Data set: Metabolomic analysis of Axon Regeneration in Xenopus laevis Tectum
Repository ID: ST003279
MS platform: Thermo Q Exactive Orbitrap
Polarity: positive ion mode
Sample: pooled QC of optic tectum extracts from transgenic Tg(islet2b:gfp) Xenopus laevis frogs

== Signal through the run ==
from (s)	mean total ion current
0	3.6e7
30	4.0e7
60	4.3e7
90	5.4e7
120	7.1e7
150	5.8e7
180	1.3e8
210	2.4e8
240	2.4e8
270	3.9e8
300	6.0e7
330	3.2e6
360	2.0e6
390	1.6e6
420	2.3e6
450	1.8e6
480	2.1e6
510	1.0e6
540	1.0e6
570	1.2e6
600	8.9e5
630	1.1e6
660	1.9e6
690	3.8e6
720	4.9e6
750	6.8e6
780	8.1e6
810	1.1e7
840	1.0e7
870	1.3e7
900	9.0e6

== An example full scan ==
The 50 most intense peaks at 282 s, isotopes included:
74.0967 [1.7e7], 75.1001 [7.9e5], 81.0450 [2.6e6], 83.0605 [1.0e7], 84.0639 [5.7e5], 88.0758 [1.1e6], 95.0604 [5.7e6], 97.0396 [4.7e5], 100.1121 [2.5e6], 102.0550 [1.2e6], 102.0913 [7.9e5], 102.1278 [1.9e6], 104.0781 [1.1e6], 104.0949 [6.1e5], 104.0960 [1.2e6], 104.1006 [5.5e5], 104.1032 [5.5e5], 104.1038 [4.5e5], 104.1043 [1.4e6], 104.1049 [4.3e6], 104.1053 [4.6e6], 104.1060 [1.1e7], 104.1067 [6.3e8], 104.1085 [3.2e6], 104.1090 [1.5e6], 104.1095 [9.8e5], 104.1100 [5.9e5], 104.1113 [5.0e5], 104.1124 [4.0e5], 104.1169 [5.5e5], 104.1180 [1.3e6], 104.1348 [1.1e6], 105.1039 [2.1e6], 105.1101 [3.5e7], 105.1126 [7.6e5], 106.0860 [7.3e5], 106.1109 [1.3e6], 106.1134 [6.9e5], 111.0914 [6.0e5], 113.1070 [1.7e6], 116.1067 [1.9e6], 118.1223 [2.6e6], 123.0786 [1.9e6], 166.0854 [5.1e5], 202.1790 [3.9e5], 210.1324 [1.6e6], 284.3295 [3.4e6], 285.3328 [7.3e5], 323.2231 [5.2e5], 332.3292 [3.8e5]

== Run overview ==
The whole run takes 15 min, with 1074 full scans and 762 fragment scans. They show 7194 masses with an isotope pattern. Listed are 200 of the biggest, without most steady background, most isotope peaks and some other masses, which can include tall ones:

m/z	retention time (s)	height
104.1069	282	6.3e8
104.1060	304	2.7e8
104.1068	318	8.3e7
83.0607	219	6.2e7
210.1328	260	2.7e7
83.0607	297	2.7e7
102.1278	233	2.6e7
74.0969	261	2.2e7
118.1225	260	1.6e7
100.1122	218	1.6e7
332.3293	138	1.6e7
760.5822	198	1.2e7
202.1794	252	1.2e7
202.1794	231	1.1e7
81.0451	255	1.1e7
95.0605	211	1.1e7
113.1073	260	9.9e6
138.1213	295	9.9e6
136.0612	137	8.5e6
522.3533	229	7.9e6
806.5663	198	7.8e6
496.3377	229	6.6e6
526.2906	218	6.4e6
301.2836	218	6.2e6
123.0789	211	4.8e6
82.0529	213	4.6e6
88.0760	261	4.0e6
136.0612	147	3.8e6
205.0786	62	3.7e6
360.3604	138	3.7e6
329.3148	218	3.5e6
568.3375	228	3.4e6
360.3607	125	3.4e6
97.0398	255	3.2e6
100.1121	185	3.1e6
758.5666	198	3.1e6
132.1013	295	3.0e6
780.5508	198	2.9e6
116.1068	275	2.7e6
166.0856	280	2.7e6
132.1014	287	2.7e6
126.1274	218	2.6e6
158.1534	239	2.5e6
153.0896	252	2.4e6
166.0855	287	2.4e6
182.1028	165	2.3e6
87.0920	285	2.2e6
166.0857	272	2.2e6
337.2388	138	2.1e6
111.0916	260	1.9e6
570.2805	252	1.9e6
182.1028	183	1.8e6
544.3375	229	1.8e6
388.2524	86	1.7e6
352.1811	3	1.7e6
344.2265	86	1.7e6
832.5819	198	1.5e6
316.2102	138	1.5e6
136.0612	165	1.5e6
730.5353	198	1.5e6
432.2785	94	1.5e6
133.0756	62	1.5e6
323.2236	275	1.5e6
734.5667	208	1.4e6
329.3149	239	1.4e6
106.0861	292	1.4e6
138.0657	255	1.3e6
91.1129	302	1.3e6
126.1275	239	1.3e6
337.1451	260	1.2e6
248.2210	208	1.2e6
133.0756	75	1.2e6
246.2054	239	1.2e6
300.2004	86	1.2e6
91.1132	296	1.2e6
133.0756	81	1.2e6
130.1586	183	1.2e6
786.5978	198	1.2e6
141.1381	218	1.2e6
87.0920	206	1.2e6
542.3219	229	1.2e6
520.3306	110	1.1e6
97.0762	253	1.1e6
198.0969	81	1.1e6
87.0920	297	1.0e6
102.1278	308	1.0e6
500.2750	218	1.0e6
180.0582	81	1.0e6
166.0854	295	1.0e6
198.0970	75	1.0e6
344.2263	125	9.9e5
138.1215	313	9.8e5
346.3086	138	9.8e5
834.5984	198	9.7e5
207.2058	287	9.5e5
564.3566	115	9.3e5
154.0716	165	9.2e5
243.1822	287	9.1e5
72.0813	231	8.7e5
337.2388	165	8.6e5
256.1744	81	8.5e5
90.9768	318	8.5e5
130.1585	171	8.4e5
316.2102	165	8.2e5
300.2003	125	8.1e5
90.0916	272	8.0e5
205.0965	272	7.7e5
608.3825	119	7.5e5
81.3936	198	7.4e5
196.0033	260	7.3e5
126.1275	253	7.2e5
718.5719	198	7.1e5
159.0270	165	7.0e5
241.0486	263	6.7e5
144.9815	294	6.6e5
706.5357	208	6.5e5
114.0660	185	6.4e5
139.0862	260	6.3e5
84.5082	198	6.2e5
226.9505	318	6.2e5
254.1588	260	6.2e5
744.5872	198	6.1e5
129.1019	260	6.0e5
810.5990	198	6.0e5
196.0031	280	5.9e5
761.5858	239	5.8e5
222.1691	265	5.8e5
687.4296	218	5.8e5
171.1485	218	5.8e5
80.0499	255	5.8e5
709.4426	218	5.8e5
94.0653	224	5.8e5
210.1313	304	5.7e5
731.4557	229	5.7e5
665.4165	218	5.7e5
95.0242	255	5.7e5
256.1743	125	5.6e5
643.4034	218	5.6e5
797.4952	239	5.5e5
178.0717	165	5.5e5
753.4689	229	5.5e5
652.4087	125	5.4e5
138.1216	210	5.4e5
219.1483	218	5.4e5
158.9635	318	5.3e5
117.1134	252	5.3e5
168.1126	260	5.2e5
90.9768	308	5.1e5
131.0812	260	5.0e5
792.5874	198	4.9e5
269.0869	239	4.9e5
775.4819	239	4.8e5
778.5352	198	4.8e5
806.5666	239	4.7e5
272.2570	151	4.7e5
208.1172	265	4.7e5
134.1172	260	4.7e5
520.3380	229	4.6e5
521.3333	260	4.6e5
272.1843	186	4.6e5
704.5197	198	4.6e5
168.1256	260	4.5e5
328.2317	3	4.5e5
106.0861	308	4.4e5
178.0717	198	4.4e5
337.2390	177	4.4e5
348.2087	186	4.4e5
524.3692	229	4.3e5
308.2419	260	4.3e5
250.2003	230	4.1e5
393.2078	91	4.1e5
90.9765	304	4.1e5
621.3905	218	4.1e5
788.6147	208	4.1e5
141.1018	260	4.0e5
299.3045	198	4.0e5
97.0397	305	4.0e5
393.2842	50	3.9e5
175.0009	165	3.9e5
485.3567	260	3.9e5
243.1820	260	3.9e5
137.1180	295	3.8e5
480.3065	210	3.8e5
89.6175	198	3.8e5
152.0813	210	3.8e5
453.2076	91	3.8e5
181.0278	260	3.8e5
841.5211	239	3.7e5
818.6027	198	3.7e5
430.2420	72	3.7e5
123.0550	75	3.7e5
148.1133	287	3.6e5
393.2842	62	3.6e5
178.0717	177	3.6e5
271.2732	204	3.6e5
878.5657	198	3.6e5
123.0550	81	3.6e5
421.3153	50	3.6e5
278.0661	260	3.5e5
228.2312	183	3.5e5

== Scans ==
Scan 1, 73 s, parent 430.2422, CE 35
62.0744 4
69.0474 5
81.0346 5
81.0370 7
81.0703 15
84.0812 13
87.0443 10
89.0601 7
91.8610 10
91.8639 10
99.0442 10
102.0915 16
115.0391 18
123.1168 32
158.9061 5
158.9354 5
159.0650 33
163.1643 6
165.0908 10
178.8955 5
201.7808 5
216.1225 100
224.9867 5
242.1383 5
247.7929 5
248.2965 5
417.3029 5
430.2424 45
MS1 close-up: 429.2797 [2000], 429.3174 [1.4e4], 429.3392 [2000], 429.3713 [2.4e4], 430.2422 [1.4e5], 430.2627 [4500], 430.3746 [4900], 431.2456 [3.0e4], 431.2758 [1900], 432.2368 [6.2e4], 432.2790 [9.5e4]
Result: [M+H]+ of C21H35NO8, probably COC(=O)CCC(=O)OCCN1C(C)(C)CC(OC(=O)CCC(=O)OC)CC1(C)C. Confidence 0.74.
Peak assignments:
430.2424 C21H36NO8+ (precursor)
242.1383 C12H20NO4+
216.1225 C10H18NO4+
165.0908 C10H13O2+
159.0650 C7H11O4+ (piece *CCOC(=O)CCC(=O)OC)
123.1168 C9H15+
115.0391 C5H7O3+ (piece *C(=O)CCC(=O)OC)
102.0915 C5H12NO+
99.0442 C5H7O2+
89.0601 C4H9O2+ (piece *CCC(=O)OC)
87.0443 C4H7O2+ (piece *CCC(=O)OC)
84.0812 C5H10N+ tetrahydropyridinium (piperidine type)
81.0703 C6H9+
Possible structures for C21H35NO8 [M+H]+ (probability):
COC(=O)CCC(=O)OCCN1C(C)(C)CC(OC(=O)CCC(=O)OC)CC1(C)C: 0.74
other: 0.26

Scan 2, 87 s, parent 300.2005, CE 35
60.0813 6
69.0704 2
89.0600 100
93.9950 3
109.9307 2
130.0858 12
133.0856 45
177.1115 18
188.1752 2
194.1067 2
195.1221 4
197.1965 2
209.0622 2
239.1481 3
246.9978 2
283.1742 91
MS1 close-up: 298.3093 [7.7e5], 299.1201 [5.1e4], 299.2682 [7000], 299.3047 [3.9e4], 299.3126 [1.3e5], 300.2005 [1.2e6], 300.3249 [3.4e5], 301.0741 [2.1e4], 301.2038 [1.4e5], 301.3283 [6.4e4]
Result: C12H26O7, seen as [M+NH4]+; assigned to Hexaethylene glycol, OCCOCCOCCOCCOCCOCCO. Confidence 0.93. Likely class: Organooxygen compounds.
Peak assignments:
283.1742 C12H27O7+
195.1221 C8H19O5+ (piece *OCCOCCOCCOCCO)
133.0856 C6H13O3+ (piece *CCOCCOCCO)
89.0600 C4H9O2+ (piece *CCOCCO)
Possible structures for C12H26O7 [M+NH4]+ (probability):
Hexaethylene glycol, OCCOCCOCCOCCOCCOCCO: 0.93
other: 0.07

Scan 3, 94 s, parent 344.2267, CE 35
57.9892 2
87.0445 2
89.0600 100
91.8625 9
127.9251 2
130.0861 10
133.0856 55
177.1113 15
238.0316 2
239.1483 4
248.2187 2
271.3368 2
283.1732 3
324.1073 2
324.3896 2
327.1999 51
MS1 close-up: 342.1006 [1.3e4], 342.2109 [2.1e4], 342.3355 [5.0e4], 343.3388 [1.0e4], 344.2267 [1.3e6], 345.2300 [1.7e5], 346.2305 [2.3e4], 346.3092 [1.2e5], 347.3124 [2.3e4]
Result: C14H30O8, seen as [M+NH4]+; assigned to heptaethylene glycol, OCCOCCOCCOCCOCCOCCOCCO. Confidence 0.95.
Peak assignments:
177.1113 C8H17O4+ (piece *CCOCCOCCOCCO)
133.0856 C6H13O3+ (piece *CCOCCOCCO)
89.0600 C4H9O2+ (piece *CCOCCO)
Possible structures for C14H30O8 [M+NH4]+ (probability):
heptaethylene glycol, OCCOCCOCCOCCOCCOCCOCCO: 0.95
other: 0.05

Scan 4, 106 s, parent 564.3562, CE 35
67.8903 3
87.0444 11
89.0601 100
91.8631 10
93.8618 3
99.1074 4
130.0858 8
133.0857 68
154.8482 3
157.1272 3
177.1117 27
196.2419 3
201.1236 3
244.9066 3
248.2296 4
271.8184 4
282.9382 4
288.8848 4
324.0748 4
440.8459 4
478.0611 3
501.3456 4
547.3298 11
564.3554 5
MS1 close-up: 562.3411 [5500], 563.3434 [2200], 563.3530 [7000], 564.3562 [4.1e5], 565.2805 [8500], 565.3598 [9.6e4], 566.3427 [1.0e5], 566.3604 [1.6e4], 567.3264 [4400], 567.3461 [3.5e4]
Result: C24H50O13, seen as [M+NH4]+; assigned to dodecaethylene glycol, OCCOCCOCCOCCOCCOCCOCCOCCOCCOCCOCCOCCO. Confidence 0.94.
Peak assignments:
564.3554 C24H54NO13+ (precursor)
177.1117 C8H17O4+ (piece *CCOCCOCCOCCO)
133.0857 C6H13O3+ (piece *CCOCCOCCO)
89.0601 C4H9O2+ (piece *CCOCCO)
87.0444 C4H7O2+
Possible structures for C24H50O13 [M+NH4]+ (probability):
dodecaethylene glycol, OCCOCCOCCOCCOCCOCCOCCOCCOCCOCCOCCOCCO: 0.94
other: 0.06

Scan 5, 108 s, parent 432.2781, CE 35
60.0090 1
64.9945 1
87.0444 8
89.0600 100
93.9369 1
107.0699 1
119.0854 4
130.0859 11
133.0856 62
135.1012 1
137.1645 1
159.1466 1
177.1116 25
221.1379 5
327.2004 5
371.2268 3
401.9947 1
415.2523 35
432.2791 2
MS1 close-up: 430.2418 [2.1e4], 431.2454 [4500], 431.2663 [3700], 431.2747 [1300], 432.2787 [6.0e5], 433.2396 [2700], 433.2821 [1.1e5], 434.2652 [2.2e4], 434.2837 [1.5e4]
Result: [M+NH4]+ of C18H38O10, probably Nonaethylene glycol, OCCOCCOCCOCCOCCOCCOCCOCCOCCO. Confidence 0.76.
Peak assignments:
432.2791 C18H42NO10+ (precursor)
415.2523 C18H39O10+
327.2004 C14H31O8+ (piece *OCCOCCOCCOCCOCCOCCOCCO)
221.1379 C10H21O5+ (piece *CCOCCOCCOCCOCCO)
177.1116 C8H17O4+ (piece *CCOCCOCCOCCO)
133.0856 C6H13O3+ (piece *CCOCCOCCO)
119.0854 C9H11+
89.0600 C4H9O2+ (piece *CCOCCO)
87.0444 C4H7O2+
Possible structures for C18H38O10 [M+NH4]+ (probability):
Nonaethylene glycol, OCCOCCOCCOCCOCCOCCOCCOCCOCCO: 0.76
other: 0.24

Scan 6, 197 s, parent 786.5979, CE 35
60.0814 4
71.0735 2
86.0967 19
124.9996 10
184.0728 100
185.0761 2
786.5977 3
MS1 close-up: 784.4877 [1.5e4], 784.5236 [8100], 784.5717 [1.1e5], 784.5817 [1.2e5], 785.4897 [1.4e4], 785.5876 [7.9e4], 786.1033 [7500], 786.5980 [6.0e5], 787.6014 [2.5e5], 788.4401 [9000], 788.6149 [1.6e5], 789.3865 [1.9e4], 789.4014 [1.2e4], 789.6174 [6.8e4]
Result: Fragments are those of a phosphatidylcholine. Mass fits PC 36:2, C44H84NO8P, as [M+H]+.
Peak assignments:
786.5977 C44H85NO8P+ (precursor)
184.0728 C5H15NO4P+
124.9996 C2H6O4P+
86.0967 C5H12N+

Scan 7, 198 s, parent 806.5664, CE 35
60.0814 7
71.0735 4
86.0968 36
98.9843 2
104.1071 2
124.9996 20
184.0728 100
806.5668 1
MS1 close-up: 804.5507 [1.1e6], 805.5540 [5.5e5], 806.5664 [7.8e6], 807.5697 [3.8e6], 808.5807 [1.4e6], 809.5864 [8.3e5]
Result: Fragments are those of a phosphatidylcholine. Mass fits PC 38:6, C46H80NO8P, as [M+H]+.
Peak assignments:
806.5668 C46H81NO8P+ (precursor)
184.0728 C5H15NO4P+
124.9996 C2H6O4P+
86.0968 C5H12N+
60.0814 C3H10N+

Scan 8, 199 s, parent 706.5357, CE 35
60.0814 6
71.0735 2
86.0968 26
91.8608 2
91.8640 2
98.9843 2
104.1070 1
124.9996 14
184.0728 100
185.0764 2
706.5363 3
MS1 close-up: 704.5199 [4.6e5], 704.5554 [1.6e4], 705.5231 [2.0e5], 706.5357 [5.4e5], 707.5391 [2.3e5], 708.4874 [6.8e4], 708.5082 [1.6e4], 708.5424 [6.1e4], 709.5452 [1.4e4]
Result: Lipid: PC 30:0 (C38H76NO8P, [M+H]+).
Peak assignments:
706.5363 C38H77NO8P+ (precursor)
184.0728 C5H15NO4P+
124.9996 C2H6O4P+
86.0968 C5H12N+
60.0814 C3H10N+

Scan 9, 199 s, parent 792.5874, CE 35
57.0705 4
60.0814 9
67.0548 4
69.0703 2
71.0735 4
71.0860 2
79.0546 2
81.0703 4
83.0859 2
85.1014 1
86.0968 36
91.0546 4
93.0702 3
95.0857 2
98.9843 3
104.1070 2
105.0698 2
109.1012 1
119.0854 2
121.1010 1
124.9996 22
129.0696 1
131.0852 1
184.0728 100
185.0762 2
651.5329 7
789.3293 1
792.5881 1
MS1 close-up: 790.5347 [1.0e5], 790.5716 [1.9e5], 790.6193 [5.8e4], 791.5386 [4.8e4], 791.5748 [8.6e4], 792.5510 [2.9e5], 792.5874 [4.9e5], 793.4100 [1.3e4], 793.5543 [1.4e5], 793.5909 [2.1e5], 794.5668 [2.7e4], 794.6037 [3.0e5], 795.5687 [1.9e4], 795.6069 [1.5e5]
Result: Level 3: PC O-38:6 | C46H82NO7P | [M+H]+.
Peak assignments:
792.5881 C46H83NO7P+ (precursor)
184.0728 C5H15NO4P+
124.9996 C2H6O4P+
86.0968 C5H12N+
81.0703 C6H9+
67.0548 C5H7+
60.0814 C3H10N+

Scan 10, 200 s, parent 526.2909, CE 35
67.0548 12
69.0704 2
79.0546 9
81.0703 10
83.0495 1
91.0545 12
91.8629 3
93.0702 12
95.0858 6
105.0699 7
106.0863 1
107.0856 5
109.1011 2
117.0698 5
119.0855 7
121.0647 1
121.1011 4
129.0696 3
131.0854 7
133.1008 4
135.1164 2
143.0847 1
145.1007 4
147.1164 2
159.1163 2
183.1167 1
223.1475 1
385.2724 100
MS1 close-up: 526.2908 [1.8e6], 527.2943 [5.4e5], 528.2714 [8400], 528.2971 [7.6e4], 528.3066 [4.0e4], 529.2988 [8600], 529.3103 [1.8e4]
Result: Level 3: LPE 22:6 | C27H44NO7P | [M+H]+.
Peak assignments:
385.2724 C25H37O3+
131.0854 C10H11+
119.0855 C9H11+
117.0698 C9H9+
107.0856 C8H11+
105.0699 C8H9+
95.0858 C7H11+
93.0702 C7H9+
91.0545 C7H7+
81.0703 C6H9+
79.0546 C6H7+
67.0548 C5H7+

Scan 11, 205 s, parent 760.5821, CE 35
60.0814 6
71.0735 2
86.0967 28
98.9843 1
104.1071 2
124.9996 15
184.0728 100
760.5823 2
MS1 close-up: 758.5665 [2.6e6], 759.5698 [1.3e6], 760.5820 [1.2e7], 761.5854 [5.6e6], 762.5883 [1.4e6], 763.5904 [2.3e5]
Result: PC 34:1, C42H82NO8P, [M+H]+; phosphatidylcholine by its class-specific fragments. Only the total of carbons and double bonds is known.
Peak assignments:
760.5823 C42H83NO8P+ (precursor)
184.0728 C5H15NO4P+
124.9996 C2H6O4P+
86.0967 C5H12N+
60.0814 C3H10N+

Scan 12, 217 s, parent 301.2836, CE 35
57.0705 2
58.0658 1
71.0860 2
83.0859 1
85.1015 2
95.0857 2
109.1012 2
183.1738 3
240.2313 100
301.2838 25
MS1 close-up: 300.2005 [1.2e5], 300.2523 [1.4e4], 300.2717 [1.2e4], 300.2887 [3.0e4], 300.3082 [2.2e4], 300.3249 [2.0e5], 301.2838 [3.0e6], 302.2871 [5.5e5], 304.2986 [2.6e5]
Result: Likely lauramidopropyl dimethylamine oxide, CCCCCCCCCCCC(=O)NCCC[N+](C)(C)[O-] or a close isomer (C17H36N2O2, [M+H]+). Confidence 0.77.
Peak assignments:
301.2838 C17H37N2O2+ (precursor)
240.2313 C15H30NO+

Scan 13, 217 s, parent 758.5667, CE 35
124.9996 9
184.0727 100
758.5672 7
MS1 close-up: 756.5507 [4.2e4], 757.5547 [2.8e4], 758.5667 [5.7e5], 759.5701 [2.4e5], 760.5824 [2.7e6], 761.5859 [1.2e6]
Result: Lipid PC 34:2 (C42H80NO8P, [M+H]+); chains and positions are not fixed. Confidence 0.95.
Peak assignments:
758.5672 C42H81NO8P+ (precursor)
184.0727 C5H15NO4P+
124.9996 C2H6O4P+

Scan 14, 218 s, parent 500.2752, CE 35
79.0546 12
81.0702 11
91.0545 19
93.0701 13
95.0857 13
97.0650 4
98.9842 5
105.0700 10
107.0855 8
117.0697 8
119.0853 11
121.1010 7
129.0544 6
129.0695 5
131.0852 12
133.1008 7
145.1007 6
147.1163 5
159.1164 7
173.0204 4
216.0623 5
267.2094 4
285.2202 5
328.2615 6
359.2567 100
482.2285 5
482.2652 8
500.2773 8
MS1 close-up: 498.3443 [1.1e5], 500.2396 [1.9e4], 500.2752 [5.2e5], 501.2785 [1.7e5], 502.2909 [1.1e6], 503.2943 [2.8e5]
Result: lysophosphatidylethanolamine; LPE 20:5; C25H42NO7P; [M+H]+.
Peak assignments:
500.2773 C25H43NO7P+ (precursor)
482.2652 C25H41NO6P+
359.2567 C23H35O3+
285.2202 C20H29O+
216.0623 C5H15NO6P+
173.0204 C3H10O6P+
159.1164 C12H15+
147.1163 C11H15+
145.1007 C11H13+
133.1008 C10H13+
131.0852 C10H11+
129.0695 C10H9+
129.0544 C6H9O3+
121.1010 C9H13+
119.0853 C9H11+
117.0697 C9H9+
107.0855 C8H11+
105.0700 C8H9+
98.9842 H4O4P+
97.0650 C6H9O+
95.0857 C7H11+
93.0701 C7H9+
91.0545 C7H7+
81.0702 C6H9+
79.0546 C6H7+

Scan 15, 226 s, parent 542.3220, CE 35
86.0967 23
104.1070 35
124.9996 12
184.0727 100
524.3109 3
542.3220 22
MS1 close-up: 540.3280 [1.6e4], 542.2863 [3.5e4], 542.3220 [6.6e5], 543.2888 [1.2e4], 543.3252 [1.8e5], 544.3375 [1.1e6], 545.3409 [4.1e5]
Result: lysophosphatidylcholine; LPC 20:5; C28H48NO7P; [M+H]+.
Peak assignments:
542.3220 C28H49NO7P+ (precursor)
184.0727 C5H15NO4P+
124.9996 C2H6O4P+
104.1070 C5H14NO+
86.0967 C5H12N+

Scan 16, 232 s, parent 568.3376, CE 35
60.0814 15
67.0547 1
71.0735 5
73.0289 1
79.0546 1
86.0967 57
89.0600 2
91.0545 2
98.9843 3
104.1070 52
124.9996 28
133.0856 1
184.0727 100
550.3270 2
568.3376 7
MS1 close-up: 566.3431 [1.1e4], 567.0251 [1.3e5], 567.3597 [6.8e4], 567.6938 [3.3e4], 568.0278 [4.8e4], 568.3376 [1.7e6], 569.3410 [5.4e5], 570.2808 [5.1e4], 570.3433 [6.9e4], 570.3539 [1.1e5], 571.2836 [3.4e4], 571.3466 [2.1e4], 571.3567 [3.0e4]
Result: Level 3: LPC 22:6 | C30H50NO7P | [M+H]+.
Peak assignments:
568.3376 C30H51NO7P+ (precursor)
184.0727 C5H15NO4P+
124.9996 C2H6O4P+
104.1070 C5H14NO+
86.0967 C5H12N+
60.0814 C3H10N+

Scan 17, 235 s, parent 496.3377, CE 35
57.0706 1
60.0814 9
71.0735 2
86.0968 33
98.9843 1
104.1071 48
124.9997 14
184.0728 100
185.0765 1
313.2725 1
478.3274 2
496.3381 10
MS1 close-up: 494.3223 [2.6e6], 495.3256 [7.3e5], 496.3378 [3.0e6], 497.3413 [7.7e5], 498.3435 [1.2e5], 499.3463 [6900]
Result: Fragments are those of a lysophosphatidylcholine. Mass fits LPC 16:0, C24H50NO7P, as [M+H]+.
Peak assignments:
496.3381 C24H51NO7P+ (precursor)
184.0728 C5H15NO4P+
124.9997 C2H6O4P+
104.1071 C5H14NO+
86.0968 C5H12N+
60.0814 C3H10N+

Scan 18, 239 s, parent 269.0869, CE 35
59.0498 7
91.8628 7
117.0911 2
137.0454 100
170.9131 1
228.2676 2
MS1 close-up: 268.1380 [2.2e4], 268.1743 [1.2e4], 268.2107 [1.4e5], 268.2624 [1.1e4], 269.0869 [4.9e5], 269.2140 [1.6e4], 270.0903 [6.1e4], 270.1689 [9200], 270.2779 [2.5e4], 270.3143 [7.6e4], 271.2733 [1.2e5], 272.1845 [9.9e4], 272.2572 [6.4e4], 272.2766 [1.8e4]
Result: Tentatively Inosine, O=c1nc[nH]c2c1ncn2C1OC(CO)C(O)C1O (C10H12N4O5, [M+H]+). Confidence 0.62.
Peak assignments:
137.0454 C5H5N4O+
59.0498 C3H7O+
Possible structures for C10H12N4O5 [M+H]+ (probability):
Inosine, O=c1nc[nH]c2c1ncn2C1OC(CO)C(O)C1O: 0.62
Allopurinol riboside, OCC1OC(n2ncc3c(O)ncnc32)C(O)C1O: 0.14
other: 0.24

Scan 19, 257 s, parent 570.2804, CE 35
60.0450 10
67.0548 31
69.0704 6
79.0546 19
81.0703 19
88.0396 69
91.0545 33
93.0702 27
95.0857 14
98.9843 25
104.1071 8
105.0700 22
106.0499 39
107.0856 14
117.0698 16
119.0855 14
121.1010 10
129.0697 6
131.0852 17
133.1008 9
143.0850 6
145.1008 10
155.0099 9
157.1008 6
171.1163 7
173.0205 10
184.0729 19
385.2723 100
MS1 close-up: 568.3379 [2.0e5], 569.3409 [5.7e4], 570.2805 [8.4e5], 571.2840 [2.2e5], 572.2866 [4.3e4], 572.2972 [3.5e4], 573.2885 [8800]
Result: Level 3: C28H44NO9P | [M+H]+ | LPS 22:6 or isomer.
Peak assignments:
385.2723 C25H37O3+
173.0205 C3H10O6P+
171.1163 C13H15+
157.1008 C12H13+
155.0099 C3H8O5P+
145.1008 C11H13+
143.0850 C11H11+
133.1008 C10H13+
131.0852 C10H11+
129.0697 C10H9+
121.1010 C9H13+
119.0855 C9H11+
117.0698 C9H9+
107.0856 C8H11+
106.0499 C3H8NO3+
105.0700 C8H9+
98.9843 H4O4P+
95.0857 C7H11+
93.0702 C7H9+
91.0545 C7H7+

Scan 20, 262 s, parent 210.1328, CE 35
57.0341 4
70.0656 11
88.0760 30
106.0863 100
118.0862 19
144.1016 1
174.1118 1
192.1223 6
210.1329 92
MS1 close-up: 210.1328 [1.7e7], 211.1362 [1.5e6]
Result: [M+H]+ of C8H19NO5, probably bis-tris, OCCN(CCO)C(CO)(CO)CO. Confidence 0.87.
Peak assignments:
210.1329 C8H20NO5+ (precursor)
192.1223 C8H18NO4+
118.0862 C5H12NO2+
106.0863 C4H12NO2+ (piece *N(CCO)CCO)
88.0760 C4H10NO+
70.0656 C4H8N+
Possible structures for C8H19NO5 [M+H]+ (probability):
bis-tris, OCCN(CCO)C(CO)(CO)CO: 0.87
other: 0.13

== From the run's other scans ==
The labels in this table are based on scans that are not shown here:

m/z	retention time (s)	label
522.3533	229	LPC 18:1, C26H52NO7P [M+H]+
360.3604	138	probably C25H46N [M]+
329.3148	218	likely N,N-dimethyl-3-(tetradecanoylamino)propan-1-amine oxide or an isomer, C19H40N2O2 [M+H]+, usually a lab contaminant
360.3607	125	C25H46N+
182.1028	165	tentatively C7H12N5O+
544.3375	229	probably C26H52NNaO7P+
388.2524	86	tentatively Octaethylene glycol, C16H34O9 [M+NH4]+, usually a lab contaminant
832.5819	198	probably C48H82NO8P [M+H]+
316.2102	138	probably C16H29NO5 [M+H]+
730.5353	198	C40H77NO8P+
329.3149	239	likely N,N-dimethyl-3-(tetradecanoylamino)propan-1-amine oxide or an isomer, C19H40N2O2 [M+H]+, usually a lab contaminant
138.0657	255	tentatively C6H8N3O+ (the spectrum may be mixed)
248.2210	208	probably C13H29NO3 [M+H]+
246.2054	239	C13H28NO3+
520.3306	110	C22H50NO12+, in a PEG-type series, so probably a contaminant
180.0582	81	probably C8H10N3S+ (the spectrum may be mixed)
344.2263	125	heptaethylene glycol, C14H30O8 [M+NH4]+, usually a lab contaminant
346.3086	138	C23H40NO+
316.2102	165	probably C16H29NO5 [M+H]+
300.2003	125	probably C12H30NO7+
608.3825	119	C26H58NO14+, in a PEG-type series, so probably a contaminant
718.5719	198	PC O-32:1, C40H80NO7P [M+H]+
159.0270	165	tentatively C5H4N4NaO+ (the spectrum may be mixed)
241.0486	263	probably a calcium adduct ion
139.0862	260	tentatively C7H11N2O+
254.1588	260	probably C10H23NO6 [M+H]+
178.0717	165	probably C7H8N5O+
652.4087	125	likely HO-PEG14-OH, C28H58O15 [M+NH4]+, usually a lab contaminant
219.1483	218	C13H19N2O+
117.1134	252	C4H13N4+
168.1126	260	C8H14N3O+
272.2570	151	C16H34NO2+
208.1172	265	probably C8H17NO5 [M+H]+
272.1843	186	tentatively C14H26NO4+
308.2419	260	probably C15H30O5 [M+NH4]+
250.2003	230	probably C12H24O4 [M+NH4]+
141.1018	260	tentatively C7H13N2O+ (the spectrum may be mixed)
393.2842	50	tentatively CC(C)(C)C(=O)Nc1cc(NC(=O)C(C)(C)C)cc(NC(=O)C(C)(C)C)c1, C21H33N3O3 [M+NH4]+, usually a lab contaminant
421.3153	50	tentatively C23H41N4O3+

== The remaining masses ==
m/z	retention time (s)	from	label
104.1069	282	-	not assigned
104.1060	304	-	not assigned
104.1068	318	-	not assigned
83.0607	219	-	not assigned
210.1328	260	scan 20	likely bis-tris, C8H19NO5 [M+H]+, usually a lab contaminant
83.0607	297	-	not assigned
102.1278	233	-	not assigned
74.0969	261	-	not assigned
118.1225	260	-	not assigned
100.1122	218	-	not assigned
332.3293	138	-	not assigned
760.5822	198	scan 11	PC 34:1, C42H82NO8P [M+H]+
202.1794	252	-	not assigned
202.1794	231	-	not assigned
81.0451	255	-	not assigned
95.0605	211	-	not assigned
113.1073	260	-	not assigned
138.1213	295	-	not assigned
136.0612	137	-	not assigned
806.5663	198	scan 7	PC 38:6, C46H80NO8P [M+H]+
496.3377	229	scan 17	LPC 16:0, C24H50NO7P [M+H]+
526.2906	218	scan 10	LPE 22:6, C27H44NO7P [M+H]+
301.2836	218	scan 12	likely lauramidopropyl dimethylamine oxide or an isomer, C17H36N2O2 [M+H]+, usually a lab contaminant
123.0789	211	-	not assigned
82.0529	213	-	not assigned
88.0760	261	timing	probably an in-source fragment of the molecule that gives 210.1328 (likely bis-tris), usually a lab contaminant
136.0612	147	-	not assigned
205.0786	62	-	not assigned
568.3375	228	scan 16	LPC 22:6, C30H50NO7P [M+H]+
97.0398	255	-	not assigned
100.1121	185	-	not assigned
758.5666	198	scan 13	PC 34:2, C42H80NO8P [M+H]+
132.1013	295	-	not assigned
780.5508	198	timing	probably [M+Na]+ of the molecule that gives 758.5666 (PC 34:2)
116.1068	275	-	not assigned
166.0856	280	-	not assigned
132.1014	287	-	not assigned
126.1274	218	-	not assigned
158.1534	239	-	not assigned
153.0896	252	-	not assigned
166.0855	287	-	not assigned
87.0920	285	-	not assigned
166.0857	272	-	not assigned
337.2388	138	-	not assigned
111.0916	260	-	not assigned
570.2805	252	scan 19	tentatively LPS 22:6 or an isomer, C28H44NO9P [M+H]+
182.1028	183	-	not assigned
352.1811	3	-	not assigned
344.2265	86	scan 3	heptaethylene glycol, C14H30O8 [M+NH4]+, usually a lab contaminant
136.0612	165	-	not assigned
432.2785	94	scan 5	likely Nonaethylene glycol, C18H38O10 [M+NH4]+, usually a lab contaminant
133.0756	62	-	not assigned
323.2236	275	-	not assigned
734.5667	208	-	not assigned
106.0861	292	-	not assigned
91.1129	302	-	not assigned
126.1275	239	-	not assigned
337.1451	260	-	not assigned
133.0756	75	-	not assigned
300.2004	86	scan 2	Hexaethylene glycol, C12H26O7 [M+NH4]+, usually a lab contaminant
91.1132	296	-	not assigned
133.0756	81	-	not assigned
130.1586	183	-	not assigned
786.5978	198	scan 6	PC 36:2, C44H84NO8P [M+H]+
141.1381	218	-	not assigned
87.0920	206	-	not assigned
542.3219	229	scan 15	LPC 20:5, C28H48NO7P [M+H]+
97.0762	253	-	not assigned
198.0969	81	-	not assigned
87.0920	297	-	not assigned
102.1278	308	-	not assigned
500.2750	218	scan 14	LPE 20:5, C25H42NO7P [M+H]+
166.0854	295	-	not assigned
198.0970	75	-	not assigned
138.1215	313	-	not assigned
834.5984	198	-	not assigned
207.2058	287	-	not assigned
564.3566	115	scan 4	dodecaethylene glycol, C24H50O13 [M+NH4]+, usually a lab contaminant
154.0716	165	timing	probably [M+NH4]+ of the molecule that gives 159.0270 (tentatively C5H4N4O)
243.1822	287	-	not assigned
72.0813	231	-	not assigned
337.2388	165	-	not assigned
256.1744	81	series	likely an ethoxylated polymer, in a series 44.026 Da apart in neutral mass
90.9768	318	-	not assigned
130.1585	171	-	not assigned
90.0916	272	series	likely an ethoxylated polymer, in a series 44.026 Da apart in neutral mass
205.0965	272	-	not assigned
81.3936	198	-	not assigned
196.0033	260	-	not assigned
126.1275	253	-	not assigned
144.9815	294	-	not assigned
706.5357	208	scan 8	PC 30:0, C38H76NO8P [M+H]+
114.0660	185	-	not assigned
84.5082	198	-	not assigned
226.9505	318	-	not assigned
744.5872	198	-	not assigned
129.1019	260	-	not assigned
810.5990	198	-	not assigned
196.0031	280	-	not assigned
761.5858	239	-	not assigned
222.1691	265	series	likely an ethoxylated polymer, in a series 44.026 Da apart in neutral mass
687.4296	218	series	likely an ethoxylated polymer, in a series 44.026 Da apart in neutral mass
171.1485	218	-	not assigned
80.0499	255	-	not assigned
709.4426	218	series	likely an ethoxylated polymer, in a series 44.026 Da apart in neutral mass
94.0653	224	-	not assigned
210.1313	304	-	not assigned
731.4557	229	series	likely an ethoxylated polymer, in a series 44.026 Da apart in neutral mass
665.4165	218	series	likely an ethoxylated polymer, in a series 44.026 Da apart in neutral mass
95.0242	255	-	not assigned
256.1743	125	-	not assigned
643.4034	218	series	likely an ethoxylated polymer, in a series 44.026 Da apart in neutral mass
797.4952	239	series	likely an ethoxylated polymer, in a series 44.026 Da apart in neutral mass
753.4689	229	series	likely an ethoxylated polymer, in a series 44.026 Da apart in neutral mass
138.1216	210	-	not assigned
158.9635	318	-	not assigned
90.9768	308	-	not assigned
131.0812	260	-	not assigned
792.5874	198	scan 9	PC O-38:6, C46H82NO7P [M+H]+
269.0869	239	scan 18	tentatively Inosine, C10H12N4O5 [M+H]+
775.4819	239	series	likely an ethoxylated polymer, in a series 44.026 Da apart in neutral mass
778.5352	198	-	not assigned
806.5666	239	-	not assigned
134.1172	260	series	likely an ethoxylated polymer, in a series 44.026 Da apart in neutral mass
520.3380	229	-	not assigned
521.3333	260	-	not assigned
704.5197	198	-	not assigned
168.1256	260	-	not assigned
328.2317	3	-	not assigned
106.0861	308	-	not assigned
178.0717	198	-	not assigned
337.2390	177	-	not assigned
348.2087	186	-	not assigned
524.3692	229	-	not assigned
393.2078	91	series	likely an ethoxylated polymer, in a series 44.026 Da apart in neutral mass
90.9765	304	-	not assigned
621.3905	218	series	likely an ethoxylated polymer, in a series 44.026 Da apart in neutral mass
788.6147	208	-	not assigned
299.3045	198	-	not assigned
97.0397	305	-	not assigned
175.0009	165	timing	probably [M+K]+ of the molecule that gives 159.0270 (tentatively C5H4N4O)
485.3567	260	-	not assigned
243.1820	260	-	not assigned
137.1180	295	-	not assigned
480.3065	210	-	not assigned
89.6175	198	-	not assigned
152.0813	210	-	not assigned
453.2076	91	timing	probably [M+K]+ of the molecule that gives 432.2785 (likely Nonaethylene glycol), usually a lab contaminant
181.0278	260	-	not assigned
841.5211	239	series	likely an ethoxylated polymer, in a series 44.026 Da apart in neutral mass
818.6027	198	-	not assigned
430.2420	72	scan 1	likely COC(=O)CCC(=O)OCCN1C(C)(C)CC(OC(=O)CCC(=O)OC)CC1(C)C, C21H35NO8 [M+H]+, usually a lab contaminant
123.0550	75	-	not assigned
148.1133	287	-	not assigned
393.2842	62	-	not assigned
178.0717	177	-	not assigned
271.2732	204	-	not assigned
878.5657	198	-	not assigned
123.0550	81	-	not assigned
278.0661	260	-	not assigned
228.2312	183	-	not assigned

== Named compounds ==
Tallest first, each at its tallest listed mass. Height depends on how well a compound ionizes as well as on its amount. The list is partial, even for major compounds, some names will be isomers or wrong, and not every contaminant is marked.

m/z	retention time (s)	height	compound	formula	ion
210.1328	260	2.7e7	likely bis-tris, usually a lab contaminant	C8H19NO5	[M+H]+
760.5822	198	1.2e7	PC 34:1	C42H82NO8P	[M+H]+
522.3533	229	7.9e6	LPC 18:1	C26H52NO7P	[M+H]+
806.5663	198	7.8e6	PC 38:6	C46H80NO8P	[M+H]+
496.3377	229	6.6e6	LPC 16:0	C24H50NO7P	[M+H]+
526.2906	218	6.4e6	LPE 22:6	C27H44NO7P	[M+H]+
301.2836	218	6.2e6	likely lauramidopropyl dimethylamine oxide or an isomer, usually a lab contaminant	C17H36N2O2	[M+H]+
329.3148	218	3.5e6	likely N,N-dimethyl-3-(tetradecanoylamino)propan-1-amine oxide or an isomer, usually a lab contaminant	C19H40N2O2	[M+H]+
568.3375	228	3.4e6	LPC 22:6	C30H50NO7P	[M+H]+
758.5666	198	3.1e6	PC 34:2	C42H80NO8P	[M+H]+
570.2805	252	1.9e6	tentatively LPS 22:6 or an isomer	C28H44NO9P	[M+H]+
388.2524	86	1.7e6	tentatively Octaethylene glycol, usually a lab contaminant	C16H34O9	[M+NH4]+
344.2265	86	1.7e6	heptaethylene glycol, usually a lab contaminant	C14H30O8	[M+NH4]+
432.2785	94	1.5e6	likely Nonaethylene glycol, usually a lab contaminant	C18H38O10	[M+NH4]+
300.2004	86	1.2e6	Hexaethylene glycol, usually a lab contaminant	C12H26O7	[M+NH4]+
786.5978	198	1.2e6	PC 36:2	C44H84NO8P	[M+H]+
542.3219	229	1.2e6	LPC 20:5	C28H48NO7P	[M+H]+
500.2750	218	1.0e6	LPE 20:5	C25H42NO7P	[M+H]+
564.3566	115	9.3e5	dodecaethylene glycol, usually a lab contaminant	C24H50O13	[M+NH4]+
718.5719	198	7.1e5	PC O-32:1	C40H80NO7P	[M+H]+
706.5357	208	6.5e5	PC 30:0	C38H76NO8P	[M+H]+
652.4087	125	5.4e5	likely HO-PEG14-OH, usually a lab contaminant	C28H58O15	[M+NH4]+
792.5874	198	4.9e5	PC O-38:6	C46H82NO7P	[M+H]+
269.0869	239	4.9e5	tentatively Inosine	C10H12N4O5	[M+H]+
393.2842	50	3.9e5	tentatively CC(C)(C)C(=O)Nc1cc(NC(=O)C(C)(C)C)cc(NC(=O)C(C)(C)C)c1, usually a lab contaminant	C21H33N3O3	[M+NH4]+
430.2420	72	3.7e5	likely COC(=O)CCC(=O)OCCN1C(C)(C)CC(OC(=O)CCC(=O)OC)CC1(C)C, usually a lab contaminant	C21H35NO8	[M+H]+